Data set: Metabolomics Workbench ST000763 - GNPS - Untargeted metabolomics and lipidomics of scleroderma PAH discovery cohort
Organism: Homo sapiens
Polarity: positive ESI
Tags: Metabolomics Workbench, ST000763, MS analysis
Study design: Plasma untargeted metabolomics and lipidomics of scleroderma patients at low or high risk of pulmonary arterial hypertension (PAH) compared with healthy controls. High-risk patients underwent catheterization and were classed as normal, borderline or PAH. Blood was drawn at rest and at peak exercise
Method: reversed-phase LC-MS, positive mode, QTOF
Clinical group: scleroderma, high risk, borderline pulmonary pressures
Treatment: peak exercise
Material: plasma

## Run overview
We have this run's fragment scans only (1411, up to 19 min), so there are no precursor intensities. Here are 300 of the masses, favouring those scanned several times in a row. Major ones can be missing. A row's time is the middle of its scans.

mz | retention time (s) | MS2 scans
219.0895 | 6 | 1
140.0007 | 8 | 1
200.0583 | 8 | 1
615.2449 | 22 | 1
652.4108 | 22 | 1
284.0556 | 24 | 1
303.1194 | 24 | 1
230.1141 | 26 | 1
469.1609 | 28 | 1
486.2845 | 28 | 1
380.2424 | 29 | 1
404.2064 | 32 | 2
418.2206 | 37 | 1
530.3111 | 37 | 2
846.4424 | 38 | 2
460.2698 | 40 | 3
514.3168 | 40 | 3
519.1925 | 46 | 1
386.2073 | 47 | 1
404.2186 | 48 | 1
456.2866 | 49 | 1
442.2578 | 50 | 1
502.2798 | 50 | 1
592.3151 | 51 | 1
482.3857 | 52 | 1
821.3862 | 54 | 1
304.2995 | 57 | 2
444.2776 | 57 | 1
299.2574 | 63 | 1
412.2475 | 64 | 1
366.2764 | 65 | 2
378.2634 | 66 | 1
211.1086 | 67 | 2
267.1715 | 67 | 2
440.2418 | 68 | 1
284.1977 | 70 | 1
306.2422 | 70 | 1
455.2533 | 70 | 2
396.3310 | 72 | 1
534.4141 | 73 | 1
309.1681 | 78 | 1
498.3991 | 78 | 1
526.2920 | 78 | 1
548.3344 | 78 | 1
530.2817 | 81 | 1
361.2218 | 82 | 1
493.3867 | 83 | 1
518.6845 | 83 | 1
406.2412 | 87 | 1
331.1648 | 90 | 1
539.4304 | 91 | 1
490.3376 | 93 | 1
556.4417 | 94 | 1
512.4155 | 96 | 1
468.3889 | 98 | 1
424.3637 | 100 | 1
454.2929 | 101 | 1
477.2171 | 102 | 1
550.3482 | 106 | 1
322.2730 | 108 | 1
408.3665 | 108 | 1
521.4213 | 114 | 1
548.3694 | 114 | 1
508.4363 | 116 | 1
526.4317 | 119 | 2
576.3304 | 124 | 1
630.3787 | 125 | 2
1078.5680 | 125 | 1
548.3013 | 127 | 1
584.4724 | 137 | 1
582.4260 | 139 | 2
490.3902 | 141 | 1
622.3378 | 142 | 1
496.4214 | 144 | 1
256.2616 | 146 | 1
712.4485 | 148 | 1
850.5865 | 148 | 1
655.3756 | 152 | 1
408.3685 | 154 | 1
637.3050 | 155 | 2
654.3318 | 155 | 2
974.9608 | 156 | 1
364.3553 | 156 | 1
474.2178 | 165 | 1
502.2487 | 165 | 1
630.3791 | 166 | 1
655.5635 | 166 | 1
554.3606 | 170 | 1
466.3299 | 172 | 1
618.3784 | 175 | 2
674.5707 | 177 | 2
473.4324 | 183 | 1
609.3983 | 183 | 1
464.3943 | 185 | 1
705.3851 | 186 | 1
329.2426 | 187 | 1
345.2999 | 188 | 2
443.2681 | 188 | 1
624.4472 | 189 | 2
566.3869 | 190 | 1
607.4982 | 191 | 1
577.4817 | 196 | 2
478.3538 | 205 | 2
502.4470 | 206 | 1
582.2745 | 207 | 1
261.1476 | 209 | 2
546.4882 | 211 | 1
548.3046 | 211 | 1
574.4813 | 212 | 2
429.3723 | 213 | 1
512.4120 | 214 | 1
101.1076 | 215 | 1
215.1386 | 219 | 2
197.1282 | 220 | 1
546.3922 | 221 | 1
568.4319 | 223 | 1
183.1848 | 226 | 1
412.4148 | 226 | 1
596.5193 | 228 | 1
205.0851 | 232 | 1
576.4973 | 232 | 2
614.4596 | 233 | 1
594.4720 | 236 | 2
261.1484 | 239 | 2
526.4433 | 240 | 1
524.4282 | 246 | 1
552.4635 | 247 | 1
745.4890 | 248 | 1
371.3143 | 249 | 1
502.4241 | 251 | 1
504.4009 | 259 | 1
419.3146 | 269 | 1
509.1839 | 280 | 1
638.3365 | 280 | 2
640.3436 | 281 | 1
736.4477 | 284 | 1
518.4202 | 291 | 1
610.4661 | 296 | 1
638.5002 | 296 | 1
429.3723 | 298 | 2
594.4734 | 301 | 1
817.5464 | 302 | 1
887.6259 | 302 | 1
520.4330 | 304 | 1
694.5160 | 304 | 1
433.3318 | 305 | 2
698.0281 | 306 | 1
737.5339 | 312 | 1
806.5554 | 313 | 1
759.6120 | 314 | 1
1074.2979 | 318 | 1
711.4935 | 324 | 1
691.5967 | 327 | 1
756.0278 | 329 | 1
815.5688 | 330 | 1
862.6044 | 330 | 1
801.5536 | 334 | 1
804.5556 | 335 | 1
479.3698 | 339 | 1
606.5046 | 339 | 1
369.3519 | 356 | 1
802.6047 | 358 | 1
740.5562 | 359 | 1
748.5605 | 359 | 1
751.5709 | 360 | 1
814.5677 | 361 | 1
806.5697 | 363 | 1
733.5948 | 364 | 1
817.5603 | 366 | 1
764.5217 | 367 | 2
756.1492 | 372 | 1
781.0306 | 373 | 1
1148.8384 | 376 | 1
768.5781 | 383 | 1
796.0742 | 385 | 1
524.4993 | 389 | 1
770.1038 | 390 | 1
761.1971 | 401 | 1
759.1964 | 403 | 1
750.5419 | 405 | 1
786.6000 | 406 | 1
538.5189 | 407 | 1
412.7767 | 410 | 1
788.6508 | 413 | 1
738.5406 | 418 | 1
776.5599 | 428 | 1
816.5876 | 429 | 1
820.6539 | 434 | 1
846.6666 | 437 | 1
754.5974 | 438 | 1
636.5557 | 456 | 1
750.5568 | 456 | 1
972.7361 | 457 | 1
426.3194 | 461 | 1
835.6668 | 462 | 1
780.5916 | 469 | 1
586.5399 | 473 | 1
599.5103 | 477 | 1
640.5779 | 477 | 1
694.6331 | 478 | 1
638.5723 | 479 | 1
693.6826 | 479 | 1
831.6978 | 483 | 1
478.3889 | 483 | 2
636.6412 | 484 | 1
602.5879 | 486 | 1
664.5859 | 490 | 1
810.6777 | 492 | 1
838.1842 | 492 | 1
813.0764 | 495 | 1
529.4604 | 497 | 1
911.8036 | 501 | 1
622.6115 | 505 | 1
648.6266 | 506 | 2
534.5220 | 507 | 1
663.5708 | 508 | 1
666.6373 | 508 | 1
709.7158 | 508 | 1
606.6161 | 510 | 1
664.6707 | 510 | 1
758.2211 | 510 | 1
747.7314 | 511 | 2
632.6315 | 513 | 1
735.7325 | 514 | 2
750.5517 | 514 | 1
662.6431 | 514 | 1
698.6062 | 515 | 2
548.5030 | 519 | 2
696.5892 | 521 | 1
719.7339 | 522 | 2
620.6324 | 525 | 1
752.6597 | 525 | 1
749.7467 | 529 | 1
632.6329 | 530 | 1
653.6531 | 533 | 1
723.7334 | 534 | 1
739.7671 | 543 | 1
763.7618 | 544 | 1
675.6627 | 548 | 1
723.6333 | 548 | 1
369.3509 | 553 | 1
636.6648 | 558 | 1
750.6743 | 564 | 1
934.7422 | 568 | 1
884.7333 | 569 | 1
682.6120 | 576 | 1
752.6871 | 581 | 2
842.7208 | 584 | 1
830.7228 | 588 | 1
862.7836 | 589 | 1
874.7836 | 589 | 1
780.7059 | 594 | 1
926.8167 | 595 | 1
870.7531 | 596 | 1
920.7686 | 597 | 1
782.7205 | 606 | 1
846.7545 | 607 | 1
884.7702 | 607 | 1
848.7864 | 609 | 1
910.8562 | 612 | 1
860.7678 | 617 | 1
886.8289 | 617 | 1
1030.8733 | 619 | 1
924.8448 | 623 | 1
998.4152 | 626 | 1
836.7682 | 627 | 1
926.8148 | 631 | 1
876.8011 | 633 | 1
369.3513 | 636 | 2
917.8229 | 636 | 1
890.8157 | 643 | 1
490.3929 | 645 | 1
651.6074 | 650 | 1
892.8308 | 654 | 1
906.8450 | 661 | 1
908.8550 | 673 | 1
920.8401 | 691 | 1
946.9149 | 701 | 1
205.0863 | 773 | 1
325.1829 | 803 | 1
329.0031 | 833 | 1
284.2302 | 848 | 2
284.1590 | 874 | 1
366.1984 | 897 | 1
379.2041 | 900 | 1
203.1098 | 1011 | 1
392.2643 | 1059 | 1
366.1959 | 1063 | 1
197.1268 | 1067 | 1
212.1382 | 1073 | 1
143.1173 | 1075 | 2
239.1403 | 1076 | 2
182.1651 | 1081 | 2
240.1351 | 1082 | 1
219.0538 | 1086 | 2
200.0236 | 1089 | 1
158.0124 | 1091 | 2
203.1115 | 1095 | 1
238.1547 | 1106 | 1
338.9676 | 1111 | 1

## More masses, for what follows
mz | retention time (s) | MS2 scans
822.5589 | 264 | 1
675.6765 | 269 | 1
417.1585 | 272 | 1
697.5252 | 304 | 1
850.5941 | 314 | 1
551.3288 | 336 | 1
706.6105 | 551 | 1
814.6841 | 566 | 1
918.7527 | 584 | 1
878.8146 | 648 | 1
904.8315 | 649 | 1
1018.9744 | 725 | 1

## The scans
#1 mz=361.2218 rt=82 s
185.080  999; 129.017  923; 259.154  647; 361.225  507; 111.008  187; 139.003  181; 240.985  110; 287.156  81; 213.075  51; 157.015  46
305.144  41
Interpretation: Neutral formula C18H32O7 ([M+H]+); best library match Tributyl citrate, SMILES C(O)(CC(=O)OCCCC)(CC(=O)OCCCC)C(=O)OCCCC.
Peaks: 111.008 C5H3O3+; 129.017 C5H5O4+; 185.080 C9H13O4+; 259.154 C13H23O5+; 361.225 precursor

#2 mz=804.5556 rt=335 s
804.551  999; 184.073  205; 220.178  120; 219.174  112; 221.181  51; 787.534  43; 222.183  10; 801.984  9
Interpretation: PC 38:7, C46H78NO8P, [M+H]+; phosphatidylcholine by its class-specific fragments.
Peaks: 184.073 C5H15NO4P+; 219.174 C15H23O+; 787.534 C46H76O8P+; 804.551 precursor

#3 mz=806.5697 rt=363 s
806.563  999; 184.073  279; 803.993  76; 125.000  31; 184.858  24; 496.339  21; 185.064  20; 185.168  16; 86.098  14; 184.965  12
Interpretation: Fragments are those of a phosphatidylcholine. Mass fits PC 38:6, C46H80NO8P, as [M+H]+. Only the total of carbons and double bonds is known.
Peaks: 125.000 C2H6O4P+; 184.073 C5H15NO4P+; 806.563 precursor

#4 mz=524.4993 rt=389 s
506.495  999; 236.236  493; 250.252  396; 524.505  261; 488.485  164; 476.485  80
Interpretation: Tentatively the lipid Cer 33:1;O2 (C33H65NO3, [M+H]+).
Peaks: 236.236 C16H30N+; 250.252 C17H32N+; 476.485 C32H62NO+; 488.485 C33H62NO+; 506.495 C33H64NO2+; 524.505 precursor

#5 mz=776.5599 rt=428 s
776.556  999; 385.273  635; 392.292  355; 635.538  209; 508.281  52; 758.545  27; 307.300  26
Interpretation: Tentatively the lipid PE O-40:7 (C45H78NO7P, [M+H]+).
Peaks: 307.300 C21H39O+; 508.281 C27H43NO6P+; 758.545 C45H77NO6P+; 776.556 precursor

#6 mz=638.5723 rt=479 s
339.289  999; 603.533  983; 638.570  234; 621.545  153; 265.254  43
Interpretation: [M+NH4]+ of DG 18:1_18:1, C39H72O5 (rule-based lipid annotation).
Peaks: 265.254 C18H33O+; 339.289 C21H39O3+; 603.533 C39H71O4+; 621.545 C39H73O5+; 638.570 precursor

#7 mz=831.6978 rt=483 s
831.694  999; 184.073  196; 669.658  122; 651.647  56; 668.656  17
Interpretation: Tentatively the lipid SM 42:1;O3 (C47H95N2O7P, [M+H]+). This scan alone may not settle the call.
Peaks: 184.073 C5H15NO4P+; 651.647 C46H83O+; 668.656 C42H86NO4+; 669.658 C46H85O2+; 831.694 precursor

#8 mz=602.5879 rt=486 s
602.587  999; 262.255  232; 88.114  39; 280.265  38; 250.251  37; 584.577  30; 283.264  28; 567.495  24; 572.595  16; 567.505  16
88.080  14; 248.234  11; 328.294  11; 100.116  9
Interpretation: Tentatively the lipid Cer 40:2;O2 (C40H77NO3, [M+H-H2O]+).
Peaks: 250.251 C17H32N+; 262.255 C18H32N+; 280.265 C18H34NO+; 283.264 C18H35O2+; 584.577 C40H74NO+; 602.587 precursor

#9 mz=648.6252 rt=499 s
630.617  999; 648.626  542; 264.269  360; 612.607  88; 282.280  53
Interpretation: ceramide; Cer 18:1;O2/24:1; C42H81NO3; [M+H]+.
Peaks: 264.269 C18H34N+; 282.280 C18H36NO+; 612.607 C42H78NO+; 630.617 C42H80NO2+; 648.626 precursor

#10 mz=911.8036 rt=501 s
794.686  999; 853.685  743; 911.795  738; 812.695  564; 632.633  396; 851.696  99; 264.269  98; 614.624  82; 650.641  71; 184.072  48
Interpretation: Likely the lipid HexCer 48:2;O2 (C54H103NO8, [M+NH4]+).
Peaks: 264.269 C18H34N+; 614.624 C42H80NO+; 632.633 C42H82NO2+; 650.641 C42H84NO3+; 794.686 C48H92NO7+; 812.695 C48H94NO8+; 911.795 precursor

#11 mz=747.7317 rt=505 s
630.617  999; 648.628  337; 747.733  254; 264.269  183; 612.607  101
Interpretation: Tentatively the lipid Cer 48:3;O2 (C48H91NO3, [M+NH4]+).
Peaks: 264.269 C18H34N+; 630.617 C42H80NO2+; 648.628 C42H82NO3+; 747.733 precursor

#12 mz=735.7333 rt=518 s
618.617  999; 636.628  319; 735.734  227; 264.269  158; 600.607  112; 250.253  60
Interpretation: Tentatively the lipid Cer 47:2;O2 (C47H91NO3, [M+NH4]+).
Peaks: 250.253 C17H32N+; 264.269 C18H34N+; 618.617 C41H80NO2+; 636.628 C41H82NO3+; 735.734 precursor

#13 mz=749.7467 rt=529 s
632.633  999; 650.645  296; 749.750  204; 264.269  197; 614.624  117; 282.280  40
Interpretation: Lipid Cer 48:2;O2 (C48H93NO3, [M+NH4]+); chains and positions are not fixed.
Peaks: 264.269 C18H34N+; 282.280 C18H36NO+; 632.633 C42H82NO2+; 650.645 C42H84NO3+; 749.750 precursor

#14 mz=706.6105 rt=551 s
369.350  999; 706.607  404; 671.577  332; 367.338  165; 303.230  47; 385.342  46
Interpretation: Lipid CE 20:4;O (C47H76O3, [M+NH4]+); chains and positions are not fixed.
Peaks: 303.230 C20H31O2+; 367.338 C27H43+; 369.350 C27H45+; 671.577 C47H75O2+; 706.607 precursor

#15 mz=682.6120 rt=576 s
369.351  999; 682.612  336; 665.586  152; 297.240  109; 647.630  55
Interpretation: Lipid CE 18:2;O (C45H76O3, [M+NH4]+); chains and positions are not fixed.
Peaks: 297.240 C18H33O3+; 369.351 C27H45+; 665.586 C45H77O3+; 682.612 precursor

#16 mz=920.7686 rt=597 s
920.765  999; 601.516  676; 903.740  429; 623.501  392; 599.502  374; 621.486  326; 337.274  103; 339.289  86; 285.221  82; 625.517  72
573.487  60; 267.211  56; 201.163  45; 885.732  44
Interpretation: triacylglycerol; TG 56:8; C59H98O6; [M+NH4]+.
Peaks: 201.163 C15H21+; 267.211 C20H27+; 285.221 C20H29O+; 337.274 C21H37O3+; 339.289 C21H39O3+; 573.487 C37H65O4+; 599.502 C39H67O4+; 601.516 C39H69O4+; 621.486 C41H65O4+; 623.501 C41H67O4+; 625.517 C41H69O4+; 885.732 C59H97O5+; 903.740 C59H99O6+; 920.765 precursor

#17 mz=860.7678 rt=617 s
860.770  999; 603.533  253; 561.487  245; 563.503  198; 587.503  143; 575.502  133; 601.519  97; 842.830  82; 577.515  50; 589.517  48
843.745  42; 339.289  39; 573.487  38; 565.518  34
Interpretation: [M+NH4]+ of TG 51:3, C54H98O6 (rule-based lipid annotation).
Peaks: 339.289 C21H39O3+; 561.487 C36H65O4+; 563.503 C36H67O4+; 565.518 C36H69O4+; 573.487 C37H65O4+; 575.502 C37H67O4+; 577.515 C37H69O4+; 587.503 C38H67O4+; 589.517 C38H69O4+; 601.519 C39H69O4+; 603.533 C39H71O4+; 843.745 C54H99O6+; 860.770 precursor

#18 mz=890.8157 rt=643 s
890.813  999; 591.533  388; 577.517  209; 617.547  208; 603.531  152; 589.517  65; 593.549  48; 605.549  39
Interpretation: Lipid: TG 53:2 (C56H104O6, [M+NH4]+).
Peaks: 577.517 C37H69O4+; 589.517 C38H69O4+; 591.533 C38H71O4+; 593.549 C38H73O4+; 603.531 C39H71O4+; 605.549 C39H73O4+; 617.547 C40H73O4+; 890.813 precursor

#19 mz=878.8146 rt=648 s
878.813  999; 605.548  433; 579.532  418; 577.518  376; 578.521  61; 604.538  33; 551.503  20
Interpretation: Level 3: TG 52:1 | C55H104O6 | [M+NH4]+.
Peaks: 551.503 C35H67O4+; 577.518 C37H69O4+; 579.532 C37H71O4+; 605.548 C39H73O4+; 878.813 precursor

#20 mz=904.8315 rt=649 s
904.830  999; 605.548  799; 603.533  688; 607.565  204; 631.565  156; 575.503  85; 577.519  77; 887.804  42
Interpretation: Lipid: TG 54:2 (C57H106O6, [M+NH4]+).
Peaks: 575.503 C37H67O4+; 577.519 C37H69O4+; 603.533 C39H71O4+; 605.548 C39H73O4+; 607.565 C39H75O4+; 631.565 C41H75O4+; 887.804 C57H107O6+; 904.830 precursor

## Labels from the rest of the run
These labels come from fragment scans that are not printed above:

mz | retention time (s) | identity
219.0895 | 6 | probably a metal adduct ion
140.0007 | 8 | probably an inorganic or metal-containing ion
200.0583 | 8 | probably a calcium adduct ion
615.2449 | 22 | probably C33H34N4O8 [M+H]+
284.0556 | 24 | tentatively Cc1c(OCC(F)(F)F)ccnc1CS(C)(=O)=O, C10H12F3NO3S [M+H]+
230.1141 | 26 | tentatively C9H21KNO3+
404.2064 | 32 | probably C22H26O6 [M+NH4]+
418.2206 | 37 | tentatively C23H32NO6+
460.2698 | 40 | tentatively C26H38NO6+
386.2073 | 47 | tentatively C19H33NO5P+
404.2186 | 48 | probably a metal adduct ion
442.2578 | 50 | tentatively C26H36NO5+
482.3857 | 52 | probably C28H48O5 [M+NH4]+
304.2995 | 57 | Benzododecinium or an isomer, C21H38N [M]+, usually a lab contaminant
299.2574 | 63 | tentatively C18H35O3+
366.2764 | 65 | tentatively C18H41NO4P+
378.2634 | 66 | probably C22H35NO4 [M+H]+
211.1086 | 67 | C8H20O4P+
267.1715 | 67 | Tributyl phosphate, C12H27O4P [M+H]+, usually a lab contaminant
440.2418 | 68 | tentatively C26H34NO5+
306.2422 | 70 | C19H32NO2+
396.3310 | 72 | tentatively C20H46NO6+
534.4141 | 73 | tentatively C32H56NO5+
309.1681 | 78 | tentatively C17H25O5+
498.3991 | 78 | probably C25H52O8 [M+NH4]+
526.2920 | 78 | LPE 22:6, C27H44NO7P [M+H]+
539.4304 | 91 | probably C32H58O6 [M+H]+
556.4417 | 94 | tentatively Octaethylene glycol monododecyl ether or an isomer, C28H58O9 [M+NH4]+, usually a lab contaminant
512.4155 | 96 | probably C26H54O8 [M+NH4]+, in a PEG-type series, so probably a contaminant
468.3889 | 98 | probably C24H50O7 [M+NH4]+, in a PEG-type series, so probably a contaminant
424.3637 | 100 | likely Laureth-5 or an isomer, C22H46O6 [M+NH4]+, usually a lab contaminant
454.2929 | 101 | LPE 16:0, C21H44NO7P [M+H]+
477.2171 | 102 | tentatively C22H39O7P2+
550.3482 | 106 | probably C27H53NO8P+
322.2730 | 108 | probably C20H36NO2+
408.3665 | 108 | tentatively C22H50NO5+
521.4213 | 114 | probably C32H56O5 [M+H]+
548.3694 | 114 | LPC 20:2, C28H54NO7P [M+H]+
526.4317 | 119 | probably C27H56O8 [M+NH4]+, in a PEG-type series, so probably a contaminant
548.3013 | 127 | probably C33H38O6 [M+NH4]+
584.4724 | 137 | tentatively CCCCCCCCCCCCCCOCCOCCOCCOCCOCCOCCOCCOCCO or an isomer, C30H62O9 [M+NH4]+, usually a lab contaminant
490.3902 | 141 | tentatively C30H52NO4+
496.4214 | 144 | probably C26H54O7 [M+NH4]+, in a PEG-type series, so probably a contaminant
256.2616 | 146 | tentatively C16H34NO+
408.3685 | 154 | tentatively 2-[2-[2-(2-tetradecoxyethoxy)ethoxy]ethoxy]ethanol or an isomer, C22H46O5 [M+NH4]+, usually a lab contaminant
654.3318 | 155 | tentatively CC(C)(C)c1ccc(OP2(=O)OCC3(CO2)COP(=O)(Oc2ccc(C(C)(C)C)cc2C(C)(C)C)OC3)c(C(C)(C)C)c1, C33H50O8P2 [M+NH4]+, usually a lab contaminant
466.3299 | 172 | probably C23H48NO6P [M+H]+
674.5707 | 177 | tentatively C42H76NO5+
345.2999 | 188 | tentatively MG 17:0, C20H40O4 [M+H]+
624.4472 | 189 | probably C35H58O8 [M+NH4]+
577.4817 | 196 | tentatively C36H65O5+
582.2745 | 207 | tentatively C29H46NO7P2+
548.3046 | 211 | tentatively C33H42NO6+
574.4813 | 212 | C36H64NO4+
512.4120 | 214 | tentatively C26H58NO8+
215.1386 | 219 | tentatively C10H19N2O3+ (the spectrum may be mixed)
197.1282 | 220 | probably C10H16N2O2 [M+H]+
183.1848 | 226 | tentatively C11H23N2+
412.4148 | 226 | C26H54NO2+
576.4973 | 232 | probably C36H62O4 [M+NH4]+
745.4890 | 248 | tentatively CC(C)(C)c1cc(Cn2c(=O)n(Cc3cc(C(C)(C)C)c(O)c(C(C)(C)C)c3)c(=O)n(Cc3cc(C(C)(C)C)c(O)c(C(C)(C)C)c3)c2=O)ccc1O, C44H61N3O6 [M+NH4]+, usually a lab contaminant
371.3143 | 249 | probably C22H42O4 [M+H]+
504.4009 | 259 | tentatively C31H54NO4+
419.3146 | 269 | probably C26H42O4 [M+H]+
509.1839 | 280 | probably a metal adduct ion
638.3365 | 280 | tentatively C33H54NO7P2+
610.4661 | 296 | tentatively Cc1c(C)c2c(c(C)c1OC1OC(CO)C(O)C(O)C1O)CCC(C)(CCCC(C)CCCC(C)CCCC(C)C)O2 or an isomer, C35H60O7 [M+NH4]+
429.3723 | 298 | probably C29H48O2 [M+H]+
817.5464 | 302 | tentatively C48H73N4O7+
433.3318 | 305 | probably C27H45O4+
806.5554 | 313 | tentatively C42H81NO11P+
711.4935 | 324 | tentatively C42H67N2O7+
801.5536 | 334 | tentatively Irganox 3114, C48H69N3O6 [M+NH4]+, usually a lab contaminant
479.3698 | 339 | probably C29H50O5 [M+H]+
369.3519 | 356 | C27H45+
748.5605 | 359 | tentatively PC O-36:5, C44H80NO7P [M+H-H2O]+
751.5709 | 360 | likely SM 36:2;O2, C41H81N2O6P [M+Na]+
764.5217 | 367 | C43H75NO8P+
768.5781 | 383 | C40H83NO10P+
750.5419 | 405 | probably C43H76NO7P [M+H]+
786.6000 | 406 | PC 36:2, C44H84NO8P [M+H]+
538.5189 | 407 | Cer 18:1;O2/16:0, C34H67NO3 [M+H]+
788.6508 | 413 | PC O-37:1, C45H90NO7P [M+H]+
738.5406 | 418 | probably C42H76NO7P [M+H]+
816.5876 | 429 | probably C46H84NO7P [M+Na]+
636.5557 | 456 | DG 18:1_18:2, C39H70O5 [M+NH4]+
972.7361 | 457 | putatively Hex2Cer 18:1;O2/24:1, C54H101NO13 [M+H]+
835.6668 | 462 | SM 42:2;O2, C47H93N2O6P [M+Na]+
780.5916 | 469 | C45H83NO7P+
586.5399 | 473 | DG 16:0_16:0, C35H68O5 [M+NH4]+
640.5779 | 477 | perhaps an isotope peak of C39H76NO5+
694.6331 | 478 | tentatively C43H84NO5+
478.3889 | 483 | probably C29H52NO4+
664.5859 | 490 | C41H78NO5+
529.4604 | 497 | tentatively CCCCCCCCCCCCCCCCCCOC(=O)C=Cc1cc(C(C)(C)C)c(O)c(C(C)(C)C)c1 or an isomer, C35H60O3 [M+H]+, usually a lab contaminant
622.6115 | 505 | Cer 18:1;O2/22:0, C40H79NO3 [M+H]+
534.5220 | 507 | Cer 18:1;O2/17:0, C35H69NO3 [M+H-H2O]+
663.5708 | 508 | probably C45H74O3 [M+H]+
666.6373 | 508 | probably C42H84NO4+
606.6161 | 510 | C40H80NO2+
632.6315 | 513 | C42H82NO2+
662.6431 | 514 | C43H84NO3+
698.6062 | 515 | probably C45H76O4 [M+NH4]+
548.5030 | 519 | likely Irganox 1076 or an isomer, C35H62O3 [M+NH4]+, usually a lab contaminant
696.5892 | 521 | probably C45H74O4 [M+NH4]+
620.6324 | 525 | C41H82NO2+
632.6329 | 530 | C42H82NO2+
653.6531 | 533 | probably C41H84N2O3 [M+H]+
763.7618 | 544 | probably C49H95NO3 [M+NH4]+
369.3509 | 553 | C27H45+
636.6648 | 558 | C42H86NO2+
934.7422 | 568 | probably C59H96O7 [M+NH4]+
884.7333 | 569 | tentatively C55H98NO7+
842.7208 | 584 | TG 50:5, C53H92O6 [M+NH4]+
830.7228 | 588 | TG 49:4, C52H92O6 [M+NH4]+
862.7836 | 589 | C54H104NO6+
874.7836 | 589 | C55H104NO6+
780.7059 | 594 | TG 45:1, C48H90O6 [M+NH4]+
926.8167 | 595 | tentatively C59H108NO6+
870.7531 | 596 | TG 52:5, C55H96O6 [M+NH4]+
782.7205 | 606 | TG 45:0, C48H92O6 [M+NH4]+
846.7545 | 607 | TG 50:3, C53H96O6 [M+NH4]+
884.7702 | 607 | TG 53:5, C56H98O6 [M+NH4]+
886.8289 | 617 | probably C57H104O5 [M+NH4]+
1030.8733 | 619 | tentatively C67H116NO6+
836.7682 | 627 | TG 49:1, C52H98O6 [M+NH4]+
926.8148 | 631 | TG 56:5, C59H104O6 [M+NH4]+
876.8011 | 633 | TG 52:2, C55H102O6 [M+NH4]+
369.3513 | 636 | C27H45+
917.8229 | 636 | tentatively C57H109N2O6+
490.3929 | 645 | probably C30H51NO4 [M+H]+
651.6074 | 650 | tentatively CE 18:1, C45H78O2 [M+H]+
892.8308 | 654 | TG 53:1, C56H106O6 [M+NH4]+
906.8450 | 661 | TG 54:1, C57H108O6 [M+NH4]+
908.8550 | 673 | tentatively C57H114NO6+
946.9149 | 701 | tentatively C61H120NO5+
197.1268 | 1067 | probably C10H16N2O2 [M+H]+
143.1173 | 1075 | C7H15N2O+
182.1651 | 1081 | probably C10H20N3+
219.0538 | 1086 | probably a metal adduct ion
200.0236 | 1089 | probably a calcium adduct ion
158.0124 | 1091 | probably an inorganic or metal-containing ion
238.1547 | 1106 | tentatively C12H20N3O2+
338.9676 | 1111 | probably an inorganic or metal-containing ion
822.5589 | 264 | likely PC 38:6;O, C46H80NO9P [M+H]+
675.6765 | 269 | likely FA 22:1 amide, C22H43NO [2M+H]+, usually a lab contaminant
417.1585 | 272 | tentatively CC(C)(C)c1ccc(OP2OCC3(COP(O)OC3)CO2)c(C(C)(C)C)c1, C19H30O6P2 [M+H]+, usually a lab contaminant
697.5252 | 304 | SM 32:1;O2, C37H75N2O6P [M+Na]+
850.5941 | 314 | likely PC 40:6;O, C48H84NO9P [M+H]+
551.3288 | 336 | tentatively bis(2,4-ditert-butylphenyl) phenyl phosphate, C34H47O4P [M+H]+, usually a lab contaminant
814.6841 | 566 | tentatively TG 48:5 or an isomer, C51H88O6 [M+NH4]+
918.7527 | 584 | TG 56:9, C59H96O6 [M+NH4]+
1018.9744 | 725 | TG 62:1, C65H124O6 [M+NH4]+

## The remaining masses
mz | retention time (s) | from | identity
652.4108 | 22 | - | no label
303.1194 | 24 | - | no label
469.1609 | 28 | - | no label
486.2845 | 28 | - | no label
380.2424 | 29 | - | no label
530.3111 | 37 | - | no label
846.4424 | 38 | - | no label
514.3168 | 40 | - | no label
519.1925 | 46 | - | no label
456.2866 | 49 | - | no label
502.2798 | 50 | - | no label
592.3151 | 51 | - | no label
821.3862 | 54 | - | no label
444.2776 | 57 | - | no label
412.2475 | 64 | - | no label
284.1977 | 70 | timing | probably [M+NH4]+ of the molecule that gives 267.1715 (Tributyl phosphate), usually a lab contaminant
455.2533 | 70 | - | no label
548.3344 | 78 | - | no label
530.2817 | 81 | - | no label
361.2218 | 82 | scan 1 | putatively Tributyl citrate, C18H32O7 [M+H]+, usually a lab contaminant
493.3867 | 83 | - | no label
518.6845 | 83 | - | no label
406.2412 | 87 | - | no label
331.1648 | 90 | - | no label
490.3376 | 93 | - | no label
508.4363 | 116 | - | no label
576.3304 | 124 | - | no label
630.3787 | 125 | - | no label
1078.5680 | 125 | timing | probably [2M+NH4]+ of the molecule that gives 548.3013 (C33H38O6)
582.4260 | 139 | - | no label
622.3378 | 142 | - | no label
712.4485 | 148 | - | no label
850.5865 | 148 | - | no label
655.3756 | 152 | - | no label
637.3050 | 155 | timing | probably [M+H]+ of the molecule that gives 654.3318 (C33H50O8P2), usually a lab contaminant
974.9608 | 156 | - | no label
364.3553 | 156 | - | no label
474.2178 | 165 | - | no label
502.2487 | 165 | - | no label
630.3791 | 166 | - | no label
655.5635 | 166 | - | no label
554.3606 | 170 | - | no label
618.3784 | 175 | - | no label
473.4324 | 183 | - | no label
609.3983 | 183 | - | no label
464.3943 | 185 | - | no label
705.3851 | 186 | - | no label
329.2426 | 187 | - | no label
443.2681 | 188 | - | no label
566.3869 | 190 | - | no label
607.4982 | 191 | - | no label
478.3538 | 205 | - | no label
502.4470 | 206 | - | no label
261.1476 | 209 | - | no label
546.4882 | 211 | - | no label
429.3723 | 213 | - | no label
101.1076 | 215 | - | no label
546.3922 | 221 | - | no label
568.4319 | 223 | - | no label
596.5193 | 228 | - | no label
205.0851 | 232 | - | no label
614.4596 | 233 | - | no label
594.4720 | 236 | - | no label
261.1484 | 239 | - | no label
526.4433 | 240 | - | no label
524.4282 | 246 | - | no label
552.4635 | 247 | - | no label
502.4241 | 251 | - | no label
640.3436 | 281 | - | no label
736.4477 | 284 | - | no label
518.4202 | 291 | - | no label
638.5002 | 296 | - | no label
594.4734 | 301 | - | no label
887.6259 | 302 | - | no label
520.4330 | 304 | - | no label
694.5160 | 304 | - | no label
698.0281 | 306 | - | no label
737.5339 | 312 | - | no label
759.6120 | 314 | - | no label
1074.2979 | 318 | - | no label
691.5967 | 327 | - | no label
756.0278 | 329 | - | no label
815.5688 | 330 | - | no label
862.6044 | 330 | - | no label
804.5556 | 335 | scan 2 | PC 38:7, C46H78NO8P [M+H]+
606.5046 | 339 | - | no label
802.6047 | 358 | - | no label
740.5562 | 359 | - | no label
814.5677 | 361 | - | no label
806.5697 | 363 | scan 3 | PC 38:6, C46H80NO8P [M+H]+
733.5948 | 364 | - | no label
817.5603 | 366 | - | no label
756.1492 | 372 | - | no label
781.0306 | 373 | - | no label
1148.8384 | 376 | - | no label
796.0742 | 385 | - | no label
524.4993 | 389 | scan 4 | tentatively Cer 33:1;O2, C33H65NO3 [M+H]+
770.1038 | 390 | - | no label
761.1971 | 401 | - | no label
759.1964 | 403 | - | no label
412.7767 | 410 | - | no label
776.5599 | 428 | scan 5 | tentatively PE O-40:7, C45H78NO7P [M+H]+
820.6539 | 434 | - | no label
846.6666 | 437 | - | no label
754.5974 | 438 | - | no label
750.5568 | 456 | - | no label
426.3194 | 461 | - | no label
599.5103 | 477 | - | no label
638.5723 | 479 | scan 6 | DG 18:1_18:1, C39H72O5 [M+NH4]+
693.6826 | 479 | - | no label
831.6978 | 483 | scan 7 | tentatively SM 42:1;O3, C47H95N2O7P [M+H]+
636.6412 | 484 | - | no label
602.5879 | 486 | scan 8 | tentatively Cer 40:2;O2, C40H77NO3 [M+H-H2O]+
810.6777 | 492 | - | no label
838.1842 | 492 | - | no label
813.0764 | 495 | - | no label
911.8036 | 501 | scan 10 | likely HexCer 48:2;O2, C54H103NO8 [M+NH4]+
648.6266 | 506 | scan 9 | Cer 18:1;O2/24:1, C42H81NO3 [M+H]+
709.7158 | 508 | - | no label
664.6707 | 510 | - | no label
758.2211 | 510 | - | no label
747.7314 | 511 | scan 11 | tentatively Cer 48:3;O2, C48H91NO3 [M+NH4]+
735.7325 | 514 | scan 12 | tentatively Cer 47:2;O2, C47H91NO3 [M+NH4]+
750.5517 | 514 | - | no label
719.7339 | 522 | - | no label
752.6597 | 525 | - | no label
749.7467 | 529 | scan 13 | Cer 48:2;O2, C48H93NO3 [M+NH4]+
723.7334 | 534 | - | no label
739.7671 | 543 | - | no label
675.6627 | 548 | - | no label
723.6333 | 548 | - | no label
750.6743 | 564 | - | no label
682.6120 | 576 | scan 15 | CE 18:2;O, C45H76O3 [M+NH4]+
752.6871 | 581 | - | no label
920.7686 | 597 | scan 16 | TG 56:8, C59H98O6 [M+NH4]+
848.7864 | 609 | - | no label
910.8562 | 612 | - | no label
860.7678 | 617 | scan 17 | TG 51:3, C54H98O6 [M+NH4]+
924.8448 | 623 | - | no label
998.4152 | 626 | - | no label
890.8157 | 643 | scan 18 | TG 53:2, C56H104O6 [M+NH4]+
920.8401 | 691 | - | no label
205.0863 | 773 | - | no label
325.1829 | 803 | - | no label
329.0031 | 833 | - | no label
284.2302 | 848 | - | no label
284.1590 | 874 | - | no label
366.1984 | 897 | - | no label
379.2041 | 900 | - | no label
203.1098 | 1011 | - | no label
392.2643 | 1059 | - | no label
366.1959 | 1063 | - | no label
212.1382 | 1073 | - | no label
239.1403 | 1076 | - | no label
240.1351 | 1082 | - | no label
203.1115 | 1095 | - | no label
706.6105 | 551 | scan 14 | CE 20:4;O, C47H76O3 [M+NH4]+
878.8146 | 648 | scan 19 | TG 52:1, C55H104O6 [M+NH4]+
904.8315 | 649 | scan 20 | TG 54:2, C57H106O6 [M+NH4]+

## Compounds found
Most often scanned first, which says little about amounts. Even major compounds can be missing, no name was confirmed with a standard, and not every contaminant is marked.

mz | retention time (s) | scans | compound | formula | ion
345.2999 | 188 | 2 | tentatively MG 17:0 | C20H40O4 | [M+H]+
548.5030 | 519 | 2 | likely Irganox 1076 or an isomer, usually a lab contaminant | C35H62O3 | [M+NH4]+
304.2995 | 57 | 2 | Benzododecinium or an isomer, usually a lab contaminant | C21H38N | [M]+
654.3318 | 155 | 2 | tentatively CC(C)(C)c1ccc(OP2(=O)OCC3(CO2)COP(=O)(Oc2ccc(C(C)(C)C)cc2C(C)(C)C)OC3)c(C(C)(C)C)c1, usually a lab contaminant | C33H50O8P2 | [M+NH4]+
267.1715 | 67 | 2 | Tributyl phosphate, usually a lab contaminant | C12H27O4P | [M+H]+
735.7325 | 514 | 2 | tentatively Cer 47:2;O2 | C47H91NO3 | [M+NH4]+
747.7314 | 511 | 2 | tentatively Cer 48:3;O2 | C48H91NO3 | [M+NH4]+
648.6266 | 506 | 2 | Cer 18:1;O2/24:1 | C42H81NO3 | [M+H]+
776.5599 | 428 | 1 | tentatively PE O-40:7 | C45H78NO7P | [M+H]+
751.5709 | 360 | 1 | likely SM 36:2;O2 | C41H81N2O6P | [M+Na]+
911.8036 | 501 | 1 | likely HexCer 48:2;O2 | C54H103NO8 | [M+NH4]+
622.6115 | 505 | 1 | Cer 18:1;O2/22:0 | C40H79NO3 | [M+H]+
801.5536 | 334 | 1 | tentatively Irganox 3114, usually a lab contaminant | C48H69N3O6 | [M+NH4]+
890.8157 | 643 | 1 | TG 53:2 | C56H104O6 | [M+NH4]+
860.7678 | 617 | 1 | TG 51:3 | C54H98O6 | [M+NH4]+
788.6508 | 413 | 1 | PC O-37:1 | C45H90NO7P | [M+H]+
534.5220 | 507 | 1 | Cer 18:1;O2/17:0 | C35H69NO3 | [M+H-H2O]+
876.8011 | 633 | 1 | TG 52:2 | C55H102O6 | [M+NH4]+
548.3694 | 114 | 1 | LPC 20:2 | C28H54NO7P | [M+H]+
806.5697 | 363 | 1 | PC 38:6 | C46H80NO8P | [M+H]+
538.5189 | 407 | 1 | Cer 18:1;O2/16:0 | C34H67NO3 | [M+H]+
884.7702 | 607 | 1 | TG 53:5 | C56H98O6 | [M+NH4]+
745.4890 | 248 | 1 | tentatively CC(C)(C)c1cc(Cn2c(=O)n(Cc3cc(C(C)(C)C)c(O)c(C(C)(C)C)c3)c(=O)n(Cc3cc(C(C)(C)C)c(O)c(C(C)(C)C)c3)c2=O)ccc1O, usually a lab contaminant | C44H61N3O6 | [M+NH4]+
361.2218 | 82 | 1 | putatively Tributyl citrate, usually a lab contaminant | C18H32O7 | [M+H]+
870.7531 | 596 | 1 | TG 52:5 | C55H96O6 | [M+NH4]+
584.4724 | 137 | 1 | tentatively CCCCCCCCCCCCCCOCCOCCOCCOCCOCCOCCOCCOCCO or an isomer, usually a lab contaminant | C30H62O9 | [M+NH4]+
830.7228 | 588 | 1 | TG 49:4 | C52H92O6 | [M+NH4]+
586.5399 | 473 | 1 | DG 16:0_16:0 | C35H68O5 | [M+NH4]+
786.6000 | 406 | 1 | PC 36:2 | C44H84NO8P | [M+H]+
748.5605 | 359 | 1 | tentatively PC O-36:5 | C44H80NO7P | [M+H-H2O]+
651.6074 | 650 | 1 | tentatively CE 18:1 | C45H78O2 | [M+H]+
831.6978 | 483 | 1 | tentatively SM 42:1;O3 | C47H95N2O7P | [M+H]+
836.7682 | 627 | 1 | TG 49:1 | C52H98O6 | [M+NH4]+
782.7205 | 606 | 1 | TG 45:0 | C48H92O6 | [M+NH4]+
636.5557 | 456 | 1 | DG 18:1_18:2 | C39H70O5 | [M+NH4]+
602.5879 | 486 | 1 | tentatively Cer 40:2;O2 | C40H77NO3 | [M+H-H2O]+
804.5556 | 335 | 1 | PC 38:7 | C46H78NO8P | [M+H]+
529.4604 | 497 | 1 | tentatively CCCCCCCCCCCCCCCCCCOC(=O)C=Cc1cc(C(C)(C)C)c(O)c(C(C)(C)C)c1 or an isomer, usually a lab contaminant | C35H60O3 | [M+H]+
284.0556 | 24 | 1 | tentatively Cc1c(OCC(F)(F)F)ccnc1CS(C)(=O)=O | C10H12F3NO3S | [M+H]+
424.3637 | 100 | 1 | likely Laureth-5 or an isomer, usually a lab contaminant | C22H46O6 | [M+NH4]+
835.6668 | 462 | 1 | SM 42:2;O2 | C47H93N2O6P | [M+Na]+
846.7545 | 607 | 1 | TG 50:3 | C53H96O6 | [M+NH4]+
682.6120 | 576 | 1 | CE 18:2;O | C45H76O3 | [M+NH4]+
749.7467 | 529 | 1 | Cer 48:2;O2 | C48H93NO3 | [M+NH4]+
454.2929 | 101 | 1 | LPE 16:0 | C21H44NO7P | [M+H]+
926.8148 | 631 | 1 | TG 56:5 | C59H104O6 | [M+NH4]+
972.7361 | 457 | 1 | putatively Hex2Cer 18:1;O2/24:1 | C54H101NO13 | [M+H]+
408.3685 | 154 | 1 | tentatively 2-[2-[2-(2-tetradecoxyethoxy)ethoxy]ethoxy]ethanol or an isomer, usually a lab contaminant | C22H46O5 | [M+NH4]+
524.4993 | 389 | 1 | tentatively Cer 33:1;O2 | C33H65NO3 | [M+H]+
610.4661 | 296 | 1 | tentatively Cc1c(C)c2c(c(C)c1OC1OC(CO)C(O)C(O)C1O)CCC(C)(CCCC(C)CCCC(C)CCCC(C)C)O2 or an isomer | C35H60O7 | [M+NH4]+
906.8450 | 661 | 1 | TG 54:1 | C57H108O6 | [M+NH4]+
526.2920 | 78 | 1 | LPE 22:6 | C27H44NO7P | [M+H]+
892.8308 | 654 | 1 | TG 53:1 | C56H106O6 | [M+NH4]+
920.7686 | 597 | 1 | TG 56:8 | C59H98O6 | [M+NH4]+
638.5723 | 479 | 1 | DG 18:1_18:1 | C39H72O5 | [M+NH4]+
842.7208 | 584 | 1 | TG 50:5 | C53H92O6 | [M+NH4]+
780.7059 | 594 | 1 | TG 45:1 | C48H90O6 | [M+NH4]+
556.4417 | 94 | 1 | tentatively Octaethylene glycol monododecyl ether or an isomer, usually a lab contaminant | C28H58O9 | [M+NH4]+
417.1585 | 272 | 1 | tentatively CC(C)(C)c1ccc(OP2OCC3(COP(O)OC3)CO2)c(C(C)(C)C)c1, usually a lab contaminant | C19H30O6P2 | [M+H]+
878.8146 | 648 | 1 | TG 52:1 | C55H104O6 | [M+NH4]+
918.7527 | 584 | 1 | TG 56:9 | C59H96O6 | [M+NH4]+
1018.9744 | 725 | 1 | TG 62:1 | C65H124O6 | [M+NH4]+
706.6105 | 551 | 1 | CE 20:4;O | C47H76O3 | [M+NH4]+
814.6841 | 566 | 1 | tentatively TG 48:5 or an isomer | C51H88O6 | [M+NH4]+
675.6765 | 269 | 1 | likely FA 22:1 amide, usually a lab contaminant | C22H43NO | [2M+H]+
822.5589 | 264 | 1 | likely PC 38:6;O | C46H80NO9P | [M+H]+
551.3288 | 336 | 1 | tentatively bis(2,4-ditert-butylphenyl) phenyl phosphate, usually a lab contaminant | C34H47O4P | [M+H]+
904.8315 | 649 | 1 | TG 54:2 | C57H106O6 | [M+NH4]+
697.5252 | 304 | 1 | SM 32:1;O2 | C37H75N2O6P | [M+Na]+
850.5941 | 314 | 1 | likely PC 40:6;O | C48H84NO9P | [M+H]+